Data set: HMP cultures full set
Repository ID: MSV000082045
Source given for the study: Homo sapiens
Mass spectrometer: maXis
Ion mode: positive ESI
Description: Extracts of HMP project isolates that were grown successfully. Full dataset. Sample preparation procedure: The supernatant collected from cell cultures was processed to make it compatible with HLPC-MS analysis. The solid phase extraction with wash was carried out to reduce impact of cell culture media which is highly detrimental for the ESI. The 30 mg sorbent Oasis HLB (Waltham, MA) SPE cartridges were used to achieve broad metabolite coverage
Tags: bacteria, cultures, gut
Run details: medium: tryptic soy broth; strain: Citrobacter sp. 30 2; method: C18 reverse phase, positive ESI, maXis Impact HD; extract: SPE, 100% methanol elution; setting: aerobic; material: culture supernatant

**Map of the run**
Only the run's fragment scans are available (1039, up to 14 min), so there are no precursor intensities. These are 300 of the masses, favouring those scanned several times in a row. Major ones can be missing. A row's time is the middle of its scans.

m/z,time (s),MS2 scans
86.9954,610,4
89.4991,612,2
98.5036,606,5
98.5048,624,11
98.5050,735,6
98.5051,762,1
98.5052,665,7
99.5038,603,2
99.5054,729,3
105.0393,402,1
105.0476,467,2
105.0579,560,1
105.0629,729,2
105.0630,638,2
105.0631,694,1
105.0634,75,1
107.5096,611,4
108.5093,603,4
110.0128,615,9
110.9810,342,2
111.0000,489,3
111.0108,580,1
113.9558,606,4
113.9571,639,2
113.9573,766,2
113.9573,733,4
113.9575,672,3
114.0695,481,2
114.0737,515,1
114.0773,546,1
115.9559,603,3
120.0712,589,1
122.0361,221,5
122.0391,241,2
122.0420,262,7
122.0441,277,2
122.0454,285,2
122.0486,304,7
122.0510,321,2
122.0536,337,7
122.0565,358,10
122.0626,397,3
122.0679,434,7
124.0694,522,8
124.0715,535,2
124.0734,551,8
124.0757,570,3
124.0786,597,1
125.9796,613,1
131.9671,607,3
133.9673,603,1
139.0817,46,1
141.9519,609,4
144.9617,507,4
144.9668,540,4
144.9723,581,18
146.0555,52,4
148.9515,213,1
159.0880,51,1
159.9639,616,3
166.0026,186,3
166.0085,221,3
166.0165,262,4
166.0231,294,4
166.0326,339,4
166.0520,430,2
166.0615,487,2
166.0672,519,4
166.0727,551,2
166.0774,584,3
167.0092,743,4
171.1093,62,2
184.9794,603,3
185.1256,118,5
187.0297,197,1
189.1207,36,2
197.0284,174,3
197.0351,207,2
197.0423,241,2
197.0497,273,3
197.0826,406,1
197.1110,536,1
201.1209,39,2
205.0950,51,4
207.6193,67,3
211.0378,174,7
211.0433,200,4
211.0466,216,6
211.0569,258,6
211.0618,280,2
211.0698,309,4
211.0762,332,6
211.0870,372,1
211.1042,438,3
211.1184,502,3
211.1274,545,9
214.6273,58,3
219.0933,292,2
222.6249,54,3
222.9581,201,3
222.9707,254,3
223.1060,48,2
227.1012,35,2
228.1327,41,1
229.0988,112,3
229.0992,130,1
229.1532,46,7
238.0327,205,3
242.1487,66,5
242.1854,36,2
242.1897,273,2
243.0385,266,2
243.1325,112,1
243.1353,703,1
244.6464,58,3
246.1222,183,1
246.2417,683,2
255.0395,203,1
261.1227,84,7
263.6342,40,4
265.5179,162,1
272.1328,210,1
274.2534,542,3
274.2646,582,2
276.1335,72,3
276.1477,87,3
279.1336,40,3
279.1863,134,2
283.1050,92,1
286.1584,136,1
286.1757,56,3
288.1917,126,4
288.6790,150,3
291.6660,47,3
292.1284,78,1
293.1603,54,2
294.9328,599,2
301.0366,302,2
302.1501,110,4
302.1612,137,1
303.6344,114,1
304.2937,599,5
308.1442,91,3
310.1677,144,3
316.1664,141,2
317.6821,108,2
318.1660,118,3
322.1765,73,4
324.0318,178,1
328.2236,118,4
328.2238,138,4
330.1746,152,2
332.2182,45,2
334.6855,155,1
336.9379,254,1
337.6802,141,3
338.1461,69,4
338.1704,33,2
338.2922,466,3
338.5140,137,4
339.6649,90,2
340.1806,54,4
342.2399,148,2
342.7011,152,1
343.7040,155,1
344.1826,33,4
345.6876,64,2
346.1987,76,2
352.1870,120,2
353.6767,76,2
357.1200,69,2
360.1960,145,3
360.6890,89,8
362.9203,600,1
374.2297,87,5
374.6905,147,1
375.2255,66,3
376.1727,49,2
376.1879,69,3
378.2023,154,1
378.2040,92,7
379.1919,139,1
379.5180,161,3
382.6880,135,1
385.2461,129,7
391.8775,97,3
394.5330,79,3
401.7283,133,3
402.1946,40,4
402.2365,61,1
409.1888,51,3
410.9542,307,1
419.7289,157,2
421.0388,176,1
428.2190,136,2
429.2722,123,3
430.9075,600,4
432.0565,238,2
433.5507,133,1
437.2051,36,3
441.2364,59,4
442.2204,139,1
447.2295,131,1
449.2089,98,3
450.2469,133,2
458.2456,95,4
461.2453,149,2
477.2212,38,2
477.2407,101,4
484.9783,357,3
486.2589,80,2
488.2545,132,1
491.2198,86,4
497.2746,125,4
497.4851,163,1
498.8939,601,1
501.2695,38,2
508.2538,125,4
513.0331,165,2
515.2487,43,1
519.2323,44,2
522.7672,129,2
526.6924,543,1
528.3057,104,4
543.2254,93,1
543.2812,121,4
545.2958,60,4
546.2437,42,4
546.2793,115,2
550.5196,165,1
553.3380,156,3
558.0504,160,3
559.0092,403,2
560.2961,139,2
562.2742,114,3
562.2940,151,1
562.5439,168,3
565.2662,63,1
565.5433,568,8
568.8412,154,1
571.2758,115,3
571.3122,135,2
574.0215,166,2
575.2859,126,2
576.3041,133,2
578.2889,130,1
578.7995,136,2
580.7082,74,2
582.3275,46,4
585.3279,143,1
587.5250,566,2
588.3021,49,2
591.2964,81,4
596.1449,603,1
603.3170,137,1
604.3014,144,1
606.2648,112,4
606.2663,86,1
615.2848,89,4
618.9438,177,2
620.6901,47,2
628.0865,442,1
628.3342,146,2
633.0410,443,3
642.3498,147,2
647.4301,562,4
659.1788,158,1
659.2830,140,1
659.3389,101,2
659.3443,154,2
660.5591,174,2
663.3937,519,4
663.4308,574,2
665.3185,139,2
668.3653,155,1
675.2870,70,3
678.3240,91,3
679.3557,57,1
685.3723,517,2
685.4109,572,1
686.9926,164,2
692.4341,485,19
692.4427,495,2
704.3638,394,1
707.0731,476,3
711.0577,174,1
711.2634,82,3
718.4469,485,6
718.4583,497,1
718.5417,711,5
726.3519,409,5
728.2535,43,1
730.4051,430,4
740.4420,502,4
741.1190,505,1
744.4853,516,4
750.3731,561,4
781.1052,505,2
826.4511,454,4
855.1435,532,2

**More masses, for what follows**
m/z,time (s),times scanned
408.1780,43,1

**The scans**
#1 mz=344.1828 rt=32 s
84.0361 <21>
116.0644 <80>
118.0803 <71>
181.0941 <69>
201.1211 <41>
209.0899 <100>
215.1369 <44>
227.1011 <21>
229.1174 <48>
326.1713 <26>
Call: Ion C15H26N3O6+, likely [M+H]+ of C15H25N3O6; structure open.
Assigned peaks:
- 326.1713: C15H24N3O5+ loss of H2O
- 229.1174: C10H17N2O4+ loss of C5H9NO2
- 227.1011: C10H15N2O4+ loss of C5H11NO2
- 215.1369: C10H19N2O3+ loss of C5H7NO3
- 209.0899: C10H13N2O3+ loss of C5H13NO3

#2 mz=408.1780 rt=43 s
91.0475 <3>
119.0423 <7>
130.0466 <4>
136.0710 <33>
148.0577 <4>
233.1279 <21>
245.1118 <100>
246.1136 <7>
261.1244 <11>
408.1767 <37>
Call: Likely Tyr-Pro-Glu, NC(Cc1ccc(O)cc1)C(=O)N1CCCC1C(=O)NC(CCC(=O)O)C(=O)O or a close isomer (C19H25N3O7, [M+H]+). Class: Polypeptides.
Assigned peaks:
- 408.1767: C19H26N3O7+ precursor
- 261.1244: C14H17N2O3+ loss of C5H9NO4
- 245.1118: C10H17N2O5+ loss of C9H9NO2
- 233.1279: C13H17N2O2+ loss of C6H9NO5
- 136.0710: C3H10N3O3+

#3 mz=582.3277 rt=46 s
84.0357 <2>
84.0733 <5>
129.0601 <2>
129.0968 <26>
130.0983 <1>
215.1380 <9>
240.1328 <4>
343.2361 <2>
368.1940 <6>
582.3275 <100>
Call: Ion C26H44N7O8+, likely [M+H]+ of C26H43N7O8; structure open.

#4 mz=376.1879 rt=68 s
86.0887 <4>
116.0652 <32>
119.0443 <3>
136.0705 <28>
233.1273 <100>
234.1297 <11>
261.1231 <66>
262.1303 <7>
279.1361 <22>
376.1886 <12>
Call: Likely Pro-Tyr-Pro, O=C(NC(Cc1ccc(O)cc1)C(=O)N1CCCC1C(=O)O)C1CCCN1 or a close isomer (C19H25N3O5, [M+H]+).
Assigned peaks:
- 376.1886: C19H26N3O5+ precursor
- 279.1361: C17H17N3O+•
- 261.1231: C14H17N2O3+ loss of C5H9NO2
- 233.1273: C13H17N2O2+ loss of C6H9NO3
- 136.0705: C3H10N3O3+

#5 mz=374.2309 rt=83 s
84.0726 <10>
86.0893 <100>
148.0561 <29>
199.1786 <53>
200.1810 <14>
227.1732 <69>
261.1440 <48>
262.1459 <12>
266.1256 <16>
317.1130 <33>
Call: Ion C17H32N3O6+, likely [M+H]+ of C17H31N3O6; structure open. Some main peaks are unassigned, so the spectrum may be mixed.

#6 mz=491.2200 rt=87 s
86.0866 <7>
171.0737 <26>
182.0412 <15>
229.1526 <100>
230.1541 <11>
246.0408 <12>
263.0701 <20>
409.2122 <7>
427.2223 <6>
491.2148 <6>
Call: Ion C20H35N4O8S+, likely [M+H]+ of C20H34N4O8S; structure open. Class: Polypeptides.
Possible structures for C20H34N4O8S [M+H]+ (probability):
- CC(C)CC(NC(=O)C1CCCN1C(=O)C(CC(=O)O)NC(=O)C(N)CCS(C)=O)C(=O)O (in silico) (0.06)
- CCC(C)C(NC(=O)C1CCCN1C(=O)C(CCS(C)=O)NC(=O)C(N)CC(=O)O)C(=O)O (in silico) (0.05)
- not listed (0.89)
Assigned peaks:
- 491.2148: C20H35N4O8S+ precursor
- 409.2122: C16H33N4O6S+ loss of C4H2O2
- 229.1526: C11H21N2O3+
- 182.0412: C3H8N3O6+

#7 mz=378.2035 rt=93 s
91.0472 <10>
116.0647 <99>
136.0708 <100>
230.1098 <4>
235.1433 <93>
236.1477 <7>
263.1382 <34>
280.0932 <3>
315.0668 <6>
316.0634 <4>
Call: Ion C19H28N3O5+, likely [M+H]+ of C19H27N3O5; structure open. Class: Carboxylic acids and derivatives.
Possible structures for C19H27N3O5 [M+H]+ (probability):
- Tyr-Val-Pro, CC(C)C(NC(=O)C(N)Cc1ccc(O)cc1)C(=O)N1CCCC1C(=O)O (0.15)
- Val-Tyr-Pro, CC(C)C(N)C(=O)NC(Cc1ccc(O)cc1)C(=O)N1CCCC1C(=O)O (0.07)
- not listed (0.78)
Assigned peaks:
- 263.1382: C14H19N2O3+ loss of C5H9NO2
- 235.1433: C13H19N2O2+ loss of C6H9NO3
- 136.0708: C3H10N3O3+

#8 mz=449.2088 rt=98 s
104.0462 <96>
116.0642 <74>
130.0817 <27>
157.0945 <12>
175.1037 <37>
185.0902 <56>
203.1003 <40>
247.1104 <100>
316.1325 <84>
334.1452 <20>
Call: [M+H]+ of C18H32N4O7S; a weak lead is CSCCC(NC(=O)C(NC(=O)C(N)C(C)O)C(C)O)C(=O)N1CCCC1C(=O)O or something close to it. Class: Carboxylic acids and derivatives.
Assigned peaks:
- 316.1325: C13H22N3O4S+ loss of C5H11NO3
- 247.1104: C10H19N2O3S+
- 185.0902: C8H13N2O3+

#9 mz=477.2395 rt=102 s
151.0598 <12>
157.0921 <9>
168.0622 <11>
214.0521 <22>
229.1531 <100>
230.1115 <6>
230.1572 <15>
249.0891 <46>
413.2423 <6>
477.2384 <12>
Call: Ion C20H37N4O7S+, likely [M+H]+ of C20H36N4O7S; structure open. Class: Polypeptides.
Possible structures for C20H36N4O7S [M+H]+ (probability):
- CCC(C)C(NC(=O)C1CCCN1C(=O)C(CCS(C)=O)NC(=O)C(N)C(C)O)C(=O)O (in silico) (0.08)
- CC(C)CC(NC(=O)C1CCCN1C(=O)C(CCS(C)=O)NC(=O)C(N)C(C)O)C(=O)O (in silico) (0.03)
- not listed (0.89)
Assigned peaks:
- 477.2384: C20H37N4O7S+ precursor
- 229.1531: C11H21N2O3+
- 214.0521: C9H12NO3S+

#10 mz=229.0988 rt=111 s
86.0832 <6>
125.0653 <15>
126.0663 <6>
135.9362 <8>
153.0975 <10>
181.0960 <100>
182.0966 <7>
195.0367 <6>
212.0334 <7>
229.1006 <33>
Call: [M+H]+ of C10H16N2O2S; a weak lead is cyclo(methionylpropyl), CSCCC1NC(=O)C2CCCN2C1=O or something close to it. This scan alone may not settle the call.
Assigned peaks:
- 229.1006: C10H17N2O2S+ precursor
- 181.0960: C9H13N2O2+ loss of CH4S

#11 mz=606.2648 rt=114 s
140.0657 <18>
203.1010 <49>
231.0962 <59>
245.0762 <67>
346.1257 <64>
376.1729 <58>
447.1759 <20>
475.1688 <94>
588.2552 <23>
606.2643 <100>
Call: Ion C24H40N5O13+, likely [M+H]+ of C24H39N5O13; structure open.
Assigned peaks:
- 606.2643: C24H40N5O13+ precursor
- 447.1759: C22H27N2O8+
- 346.1257: C13H20N3O8+
- 245.0762: C9H13N2O6+
- 231.0962: C9H15N2O5+
- 203.1010: C8H15N2O4+

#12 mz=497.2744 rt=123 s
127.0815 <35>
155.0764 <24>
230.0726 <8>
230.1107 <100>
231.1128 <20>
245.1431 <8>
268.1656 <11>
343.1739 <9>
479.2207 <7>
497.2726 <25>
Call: Ion C22H37N6O7+, likely [M+H]+ of C22H36N6O7; structure open. Class: Polypeptides. This scan alone may not settle the call.
Possible structures for C22H36N6O7 [M+H]+ (probability):
- CCC(C)C(NC(=O)C1CCCN1C(=O)CN)C(=O)N1CCCC1C(=O)NC(CC(N)=O)C(=O)O (0.19)
- CCC(C)C(NC(=O)CNC(=O)C1CCCN1)C(=O)N1CCCC1C(=O)NC(CC(N)=O)C(=O)O (in silico) (0.03)
- not listed (0.78)
Assigned peaks:
- 497.2726: C22H37N6O7+ precursor
- 268.1656: C13H22N3O3+
- 230.1107: C7H14N6O3+•

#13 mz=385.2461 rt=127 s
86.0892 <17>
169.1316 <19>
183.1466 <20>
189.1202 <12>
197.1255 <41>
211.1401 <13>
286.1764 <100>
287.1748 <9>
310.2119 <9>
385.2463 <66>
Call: Ion C18H33N4O5+, likely [M+H]+ of C18H32N4O5; structure open. Class: Polypeptides.
Possible structures for C18H32N4O5 [M+H]+ (probability):
- CC(C)CC(NC(=O)C1CCCN1C(=O)C(N)C(C)C)C(=O)NCC(=O)O (in silico) (0.07)
- CCC(C)C(NC(=O)C1CCCN1C(=O)C(N)C(C)C)C(=O)NCC(=O)O (in silico) (0.04)
- not listed (0.89)
Assigned peaks:
- 385.2463: C18H33N4O5+ precursor
- 310.2119: C16H28N3O3+ loss of C2H5NO2
- 287.1748: C17H23N2O2+
- 286.1764: C13H24N3O4+ loss of C5H9NO
- 211.1401: C6H19N4O4+ loss of C12H14O

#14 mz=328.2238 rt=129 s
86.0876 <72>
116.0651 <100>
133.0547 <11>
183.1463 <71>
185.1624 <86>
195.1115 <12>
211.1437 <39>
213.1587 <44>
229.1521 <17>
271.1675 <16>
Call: Ion C16H30N3O4+, likely [M+H]+ of C16H29N3O4; structure open.

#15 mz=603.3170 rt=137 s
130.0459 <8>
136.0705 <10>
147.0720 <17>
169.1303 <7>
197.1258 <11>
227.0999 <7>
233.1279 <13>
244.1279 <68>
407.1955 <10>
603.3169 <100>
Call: Likely CC(C)C(N)C(=O)N1CCCC1C(=O)NC(Cc1ccc(O)cc1)C(=O)N1CCCC1C(=O)NC(CCC(N)=O)C(=O)O or a close isomer (C29H42N6O8, [M+H]+). Class: Polypeptides.
Assigned peaks:
- 603.3169: C29H43N6O8+ precursor
- 407.1955: C24H27N2O4+ loss of C5H16N4O4
- 244.1279: C10H18N3O4+
- 233.1279: C13H17N2O2+
- 197.1258: C8H15N5O+•
- 136.0705: C3H10N3O3+

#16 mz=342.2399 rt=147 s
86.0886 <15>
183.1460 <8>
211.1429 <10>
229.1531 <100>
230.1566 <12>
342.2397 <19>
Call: [M+H]+ of C17H31N3O4: diprotin A, CCC(C)C(N)C(=O)N1CCCC1C(=O)NC(C(=O)O)C(C)CC, or an isomer much like it.
Possible structures for C17H31N3O4 [M+H]+ (probability):
- diprotin A, CCC(C)C(N)C(=O)N1CCCC1C(=O)NC(C(=O)O)C(C)CC (0.40)
- Ile-Pro-Leu, CCC(C)C(N)C(=O)N1CCCC1C(=O)NC(CC(C)C)C(=O)O (0.06)
- Leu-Pro-Ile, CCC(C)C(NC(=O)C1CCCN1C(=O)C(N)CC(C)C)C(=O)O (0.05)
- not listed (0.49)
Assigned peaks:
- 342.2397: C17H32N3O4+ precursor
- 229.1531: C11H21N2O3+ loss of C6H11NO
- 211.1429: C11H19N2O2+ loss of C6H13NO2

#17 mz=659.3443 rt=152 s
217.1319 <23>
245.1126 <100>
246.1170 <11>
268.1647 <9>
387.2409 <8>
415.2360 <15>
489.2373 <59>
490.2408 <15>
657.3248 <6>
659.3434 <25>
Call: Likely CC(NC(=O)C(N)C(C)C)C(=O)N1CCCC1C(=O)NC(Cc1ccccc1)C(=O)N1CCCC1C(=O)NC(CCC(=O)O)C(=O)O or a close isomer (C32H46N6O9, [M+H]+).
Assigned peaks:
- 659.3434: C32H47N6O9+ precursor
- 489.2373: C29H33N2O5+
- 268.1647: C13H22N3O3+
- 217.1319: C13H17N2O+

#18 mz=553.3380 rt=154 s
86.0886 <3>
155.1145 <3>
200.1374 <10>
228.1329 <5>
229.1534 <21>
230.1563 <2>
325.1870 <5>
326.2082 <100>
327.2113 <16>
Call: [M+H]+ of C26H44N6O7; a weak lead is CCC(C)C(NC(=O)C(N)CC(N)=O)C(=O)N1CCCC1C(=O)N1CCCC1C(=O)NC(CC(C)C)C(=O)O or something close to it. Class: Polypeptides.
Assigned peaks:
- 325.1870: C15H25N4O4+
- 229.1534: C11H21N2O3+
- 228.1329: C10H18N3O3+

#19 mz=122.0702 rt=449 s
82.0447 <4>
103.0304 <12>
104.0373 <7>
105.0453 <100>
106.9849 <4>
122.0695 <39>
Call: Ion C6H8N3+, likely [M+H]+ of C6H7N3; structure open. This scan alone may not settle the call.
Possible structures for C6H7N3 [M+H]+ (probability):
- pyridine-3-carboximidamide, N=C(N)c1cccnc1 (0.09)
- pyridine-2-carboximidamide, N=C(N)c1ccccn1 (0.04)
- not listed (0.87)
Assigned peaks:
- 122.0695: C6H8N3+ precursor
- 105.0453: C6H5N2+ loss of NH3

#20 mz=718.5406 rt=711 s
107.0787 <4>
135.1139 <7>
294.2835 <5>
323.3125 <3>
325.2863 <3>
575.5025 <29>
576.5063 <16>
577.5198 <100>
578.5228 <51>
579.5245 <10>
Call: Fragments are those of a phosphatidylethanolamine. Mass fits PE 34:1, C39H76NO8P, as [M+H]+. Sum composition; the individual chains are not resolved.
Assigned peaks:
- 578.5228: C33H73NO4P+ loss of C6H4O4
- 577.5198: C37H69O4+ loss of C2H8NO4P
- 576.5063: C33H71NO4P+ loss of C6H6O4
- 575.5025: C37H67O4+

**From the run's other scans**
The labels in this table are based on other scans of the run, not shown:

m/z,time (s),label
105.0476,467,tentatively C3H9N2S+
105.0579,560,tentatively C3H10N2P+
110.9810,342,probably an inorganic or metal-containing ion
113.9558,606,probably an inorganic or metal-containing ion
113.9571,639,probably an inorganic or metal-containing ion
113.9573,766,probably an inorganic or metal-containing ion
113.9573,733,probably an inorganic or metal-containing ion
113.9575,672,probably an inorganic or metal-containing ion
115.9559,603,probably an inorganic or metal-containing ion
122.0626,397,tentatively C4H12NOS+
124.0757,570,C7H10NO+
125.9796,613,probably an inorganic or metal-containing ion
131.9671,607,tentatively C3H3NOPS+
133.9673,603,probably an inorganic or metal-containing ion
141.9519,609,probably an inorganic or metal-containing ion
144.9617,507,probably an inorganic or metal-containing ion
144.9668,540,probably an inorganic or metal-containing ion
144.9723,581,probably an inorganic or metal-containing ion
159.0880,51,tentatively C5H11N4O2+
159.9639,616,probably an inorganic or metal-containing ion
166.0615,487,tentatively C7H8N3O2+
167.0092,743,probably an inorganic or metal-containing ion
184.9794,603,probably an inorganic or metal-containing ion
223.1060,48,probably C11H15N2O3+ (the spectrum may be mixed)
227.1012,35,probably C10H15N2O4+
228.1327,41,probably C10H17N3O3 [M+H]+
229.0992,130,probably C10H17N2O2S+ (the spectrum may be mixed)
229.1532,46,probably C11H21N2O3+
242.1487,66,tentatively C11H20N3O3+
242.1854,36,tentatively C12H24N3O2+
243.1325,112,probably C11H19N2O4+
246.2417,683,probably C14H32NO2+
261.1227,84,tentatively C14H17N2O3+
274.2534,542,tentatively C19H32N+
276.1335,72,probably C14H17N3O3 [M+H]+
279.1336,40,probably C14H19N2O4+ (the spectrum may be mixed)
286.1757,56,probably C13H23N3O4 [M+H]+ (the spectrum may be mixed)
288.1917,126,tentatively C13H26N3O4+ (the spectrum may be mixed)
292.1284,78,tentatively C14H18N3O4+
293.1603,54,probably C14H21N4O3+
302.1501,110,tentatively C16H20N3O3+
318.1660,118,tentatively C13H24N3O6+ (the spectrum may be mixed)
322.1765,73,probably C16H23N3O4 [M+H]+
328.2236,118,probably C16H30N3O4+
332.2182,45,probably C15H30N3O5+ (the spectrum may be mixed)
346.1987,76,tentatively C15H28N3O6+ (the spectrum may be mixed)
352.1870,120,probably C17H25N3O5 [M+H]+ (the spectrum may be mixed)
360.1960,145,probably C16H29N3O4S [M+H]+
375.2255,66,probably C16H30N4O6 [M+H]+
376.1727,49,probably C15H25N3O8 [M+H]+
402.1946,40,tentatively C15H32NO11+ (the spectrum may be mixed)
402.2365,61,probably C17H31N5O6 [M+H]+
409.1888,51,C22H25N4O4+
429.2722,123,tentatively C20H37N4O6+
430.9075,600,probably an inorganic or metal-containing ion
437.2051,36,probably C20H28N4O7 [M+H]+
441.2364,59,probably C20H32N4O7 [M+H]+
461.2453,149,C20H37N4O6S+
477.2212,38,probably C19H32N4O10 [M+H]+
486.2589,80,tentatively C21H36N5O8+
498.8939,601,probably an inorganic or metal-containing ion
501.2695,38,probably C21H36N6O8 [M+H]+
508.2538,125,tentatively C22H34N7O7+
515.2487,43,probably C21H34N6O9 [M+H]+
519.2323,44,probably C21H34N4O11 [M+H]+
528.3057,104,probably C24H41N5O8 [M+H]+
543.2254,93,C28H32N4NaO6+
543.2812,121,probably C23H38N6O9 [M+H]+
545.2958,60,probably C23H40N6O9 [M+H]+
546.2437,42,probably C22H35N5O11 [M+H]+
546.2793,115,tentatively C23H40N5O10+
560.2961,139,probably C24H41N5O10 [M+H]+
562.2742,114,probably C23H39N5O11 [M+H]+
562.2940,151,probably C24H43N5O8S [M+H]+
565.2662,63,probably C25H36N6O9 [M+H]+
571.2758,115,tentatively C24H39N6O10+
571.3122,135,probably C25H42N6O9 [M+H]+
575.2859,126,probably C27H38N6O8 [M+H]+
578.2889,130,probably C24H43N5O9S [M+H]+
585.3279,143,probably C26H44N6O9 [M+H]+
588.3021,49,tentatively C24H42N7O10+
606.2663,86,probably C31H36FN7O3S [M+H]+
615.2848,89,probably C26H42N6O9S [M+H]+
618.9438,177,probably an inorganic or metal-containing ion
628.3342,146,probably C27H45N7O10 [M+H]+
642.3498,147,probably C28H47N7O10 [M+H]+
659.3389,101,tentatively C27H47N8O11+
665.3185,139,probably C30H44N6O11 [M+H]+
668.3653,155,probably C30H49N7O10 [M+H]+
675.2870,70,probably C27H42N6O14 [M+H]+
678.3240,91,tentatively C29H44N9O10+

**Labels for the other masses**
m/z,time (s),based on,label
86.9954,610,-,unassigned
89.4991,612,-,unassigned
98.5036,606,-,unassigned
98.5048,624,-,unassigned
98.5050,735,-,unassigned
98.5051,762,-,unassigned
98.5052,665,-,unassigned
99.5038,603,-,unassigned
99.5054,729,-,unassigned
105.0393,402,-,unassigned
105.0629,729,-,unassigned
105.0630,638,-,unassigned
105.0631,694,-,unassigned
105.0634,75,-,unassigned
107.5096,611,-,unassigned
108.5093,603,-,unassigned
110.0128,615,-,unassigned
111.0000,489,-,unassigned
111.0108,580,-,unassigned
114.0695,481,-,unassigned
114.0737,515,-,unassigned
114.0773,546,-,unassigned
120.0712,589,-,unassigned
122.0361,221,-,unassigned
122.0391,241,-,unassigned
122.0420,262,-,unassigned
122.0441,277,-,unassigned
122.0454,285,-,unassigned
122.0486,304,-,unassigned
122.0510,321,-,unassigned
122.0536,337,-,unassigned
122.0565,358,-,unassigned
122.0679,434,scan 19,probably C6H7N3 [M+H]+
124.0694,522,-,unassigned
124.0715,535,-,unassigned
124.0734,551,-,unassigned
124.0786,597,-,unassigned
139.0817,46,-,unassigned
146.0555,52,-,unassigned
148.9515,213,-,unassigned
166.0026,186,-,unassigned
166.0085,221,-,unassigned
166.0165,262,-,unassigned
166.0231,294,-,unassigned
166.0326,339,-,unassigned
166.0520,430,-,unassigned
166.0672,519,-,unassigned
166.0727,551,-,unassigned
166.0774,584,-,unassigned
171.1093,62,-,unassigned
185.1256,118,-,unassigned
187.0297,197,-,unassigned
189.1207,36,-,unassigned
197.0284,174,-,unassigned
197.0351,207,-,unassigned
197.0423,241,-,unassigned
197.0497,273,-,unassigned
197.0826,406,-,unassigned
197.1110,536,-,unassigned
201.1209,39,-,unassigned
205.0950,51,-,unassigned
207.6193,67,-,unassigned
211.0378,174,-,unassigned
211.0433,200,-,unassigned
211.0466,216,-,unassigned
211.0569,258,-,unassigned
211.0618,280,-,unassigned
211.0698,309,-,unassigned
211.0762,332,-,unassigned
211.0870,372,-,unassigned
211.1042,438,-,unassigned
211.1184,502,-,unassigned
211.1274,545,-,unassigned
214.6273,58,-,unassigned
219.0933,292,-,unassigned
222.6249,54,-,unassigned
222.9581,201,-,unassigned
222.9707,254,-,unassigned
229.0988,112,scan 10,"tentatively cyclo(methionylpropyl) or an isomer, C10H16N2O2S [M+H]+"
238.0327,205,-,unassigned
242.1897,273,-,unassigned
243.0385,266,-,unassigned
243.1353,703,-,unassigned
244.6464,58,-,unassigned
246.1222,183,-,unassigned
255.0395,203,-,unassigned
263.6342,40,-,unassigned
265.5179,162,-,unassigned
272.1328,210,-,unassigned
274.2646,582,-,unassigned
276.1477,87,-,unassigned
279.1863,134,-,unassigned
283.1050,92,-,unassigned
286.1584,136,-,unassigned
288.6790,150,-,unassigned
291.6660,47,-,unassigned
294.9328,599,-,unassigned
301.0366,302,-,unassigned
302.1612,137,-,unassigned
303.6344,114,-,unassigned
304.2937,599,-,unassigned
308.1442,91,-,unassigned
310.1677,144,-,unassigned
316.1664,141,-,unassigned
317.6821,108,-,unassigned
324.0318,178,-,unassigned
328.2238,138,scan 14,probably C16H29N3O4 [M+H]+
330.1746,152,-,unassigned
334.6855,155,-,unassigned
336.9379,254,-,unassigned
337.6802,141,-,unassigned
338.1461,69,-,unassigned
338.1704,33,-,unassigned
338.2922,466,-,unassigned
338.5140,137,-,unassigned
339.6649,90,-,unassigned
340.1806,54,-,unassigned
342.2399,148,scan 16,"diprotin A or an isomer, C17H31N3O4 [M+H]+"
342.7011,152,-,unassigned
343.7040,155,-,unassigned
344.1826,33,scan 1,probably C15H25N3O6 [M+H]+
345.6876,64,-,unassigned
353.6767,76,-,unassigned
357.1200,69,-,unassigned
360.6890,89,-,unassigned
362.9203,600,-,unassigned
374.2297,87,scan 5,probably C17H31N3O6 [M+H]+ (the spectrum may be mixed)
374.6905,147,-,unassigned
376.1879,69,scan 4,"likely Pro-Tyr-Pro or an isomer, C19H25N3O5 [M+H]+"
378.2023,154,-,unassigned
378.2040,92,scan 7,probably C19H27N3O5 [M+H]+
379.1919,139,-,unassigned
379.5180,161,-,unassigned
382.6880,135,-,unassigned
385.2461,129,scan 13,probably C18H32N4O5 [M+H]+
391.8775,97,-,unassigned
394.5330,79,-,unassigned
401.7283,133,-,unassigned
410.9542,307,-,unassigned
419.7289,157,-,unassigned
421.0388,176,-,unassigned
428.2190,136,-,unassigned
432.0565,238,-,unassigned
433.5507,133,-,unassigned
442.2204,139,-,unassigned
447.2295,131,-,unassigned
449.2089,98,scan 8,"tentatively CSCCC(NC(=O)C(NC(=O)C(N)C(C)O)C(C)O)C(=O)N1CCCC1C(=O)O or an isomer, C18H32N4O7S [M+H]+"
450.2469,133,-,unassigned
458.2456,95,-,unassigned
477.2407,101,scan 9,probably C20H36N4O7S [M+H]+
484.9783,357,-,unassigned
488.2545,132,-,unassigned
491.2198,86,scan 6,probably C20H34N4O8S [M+H]+
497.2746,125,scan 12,probably C22H36N6O7 [M+H]+
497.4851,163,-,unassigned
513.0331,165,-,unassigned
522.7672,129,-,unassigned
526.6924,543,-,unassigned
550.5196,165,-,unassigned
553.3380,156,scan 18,"tentatively CCC(C)C(NC(=O)C(N)CC(N)=O)C(=O)N1CCCC1C(=O)N1CCCC1C(=O)NC(CC(C)C)C(=O)O or an isomer, C26H44N6O7 [M+H]+"
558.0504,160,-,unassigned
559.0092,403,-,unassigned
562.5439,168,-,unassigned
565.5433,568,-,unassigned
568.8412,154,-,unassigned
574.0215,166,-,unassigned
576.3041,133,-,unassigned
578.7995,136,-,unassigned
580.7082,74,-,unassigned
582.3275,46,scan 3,probably C26H43N7O8 [M+H]+
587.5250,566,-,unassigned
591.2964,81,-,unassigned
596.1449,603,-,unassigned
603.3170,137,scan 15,"likely CC(C)C(N)C(=O)N1CCCC1C(=O)NC(Cc1ccc(O)cc1)C(=O)N1CCCC1C(=O)NC(CCC(N)=O)C(=O)O or an isomer, C29H42N6O8 [M+H]+"
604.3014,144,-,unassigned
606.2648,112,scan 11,probably C24H39N5O13 [M+H]+
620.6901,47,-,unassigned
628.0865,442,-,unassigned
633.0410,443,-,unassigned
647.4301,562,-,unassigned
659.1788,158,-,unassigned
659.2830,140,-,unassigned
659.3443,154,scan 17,"likely CC(NC(=O)C(N)C(C)C)C(=O)N1CCCC1C(=O)NC(Cc1ccccc1)C(=O)N1CCCC1C(=O)NC(CCC(=O)O)C(=O)O or an isomer, C32H46N6O9 [M+H]+"
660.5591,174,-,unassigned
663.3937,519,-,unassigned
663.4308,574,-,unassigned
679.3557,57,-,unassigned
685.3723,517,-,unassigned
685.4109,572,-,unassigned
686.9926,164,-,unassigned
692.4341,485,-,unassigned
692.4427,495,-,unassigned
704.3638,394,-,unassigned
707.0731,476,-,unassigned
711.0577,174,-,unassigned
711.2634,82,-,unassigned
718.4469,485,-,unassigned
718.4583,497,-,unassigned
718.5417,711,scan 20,"PE 34:1, C39H76NO8P [M+H]+"
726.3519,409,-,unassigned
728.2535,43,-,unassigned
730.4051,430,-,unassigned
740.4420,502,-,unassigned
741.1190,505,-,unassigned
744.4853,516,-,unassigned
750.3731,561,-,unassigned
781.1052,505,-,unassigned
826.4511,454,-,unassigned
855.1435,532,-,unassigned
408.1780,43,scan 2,"likely Tyr-Pro-Glu or an isomer, C19H25N3O7 [M+H]+"

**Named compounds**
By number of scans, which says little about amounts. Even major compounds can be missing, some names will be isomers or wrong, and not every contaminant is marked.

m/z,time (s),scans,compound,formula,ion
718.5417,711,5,PE 34:1,C39H76NO8P,[M+H]+
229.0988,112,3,tentatively cyclo(methionylpropyl) or an isomer,C10H16N2O2S,[M+H]+
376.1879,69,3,likely Pro-Tyr-Pro or an isomer,C19H25N3O5,[M+H]+
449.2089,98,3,tentatively CSCCC(NC(=O)C(NC(=O)C(N)C(C)O)C(C)O)C(=O)N1CCCC1C(=O)O or an isomer,C18H32N4O7S,[M+H]+
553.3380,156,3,tentatively CCC(C)C(NC(=O)C(N)CC(N)=O)C(=O)N1CCCC1C(=O)N1CCCC1C(=O)NC(CC(C)C)C(=O)O or an isomer,C26H44N6O7,[M+H]+
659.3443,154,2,likely CC(NC(=O)C(N)C(C)C)C(=O)N1CCCC1C(=O)NC(Cc1ccccc1)C(=O)N1CCCC1C(=O)NC(CCC(=O)O)C(=O)O or an isomer,C32H46N6O9,[M+H]+
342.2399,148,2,diprotin A or an isomer,C17H31N3O4,[M+H]+
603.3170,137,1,likely CC(C)C(N)C(=O)N1CCCC1C(=O)NC(Cc1ccc(O)cc1)C(=O)N1CCCC1C(=O)NC(CCC(N)=O)C(=O)O or an isomer,C29H42N6O8,[M+H]+
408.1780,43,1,likely Tyr-Pro-Glu or an isomer,C19H25N3O7,[M+H]+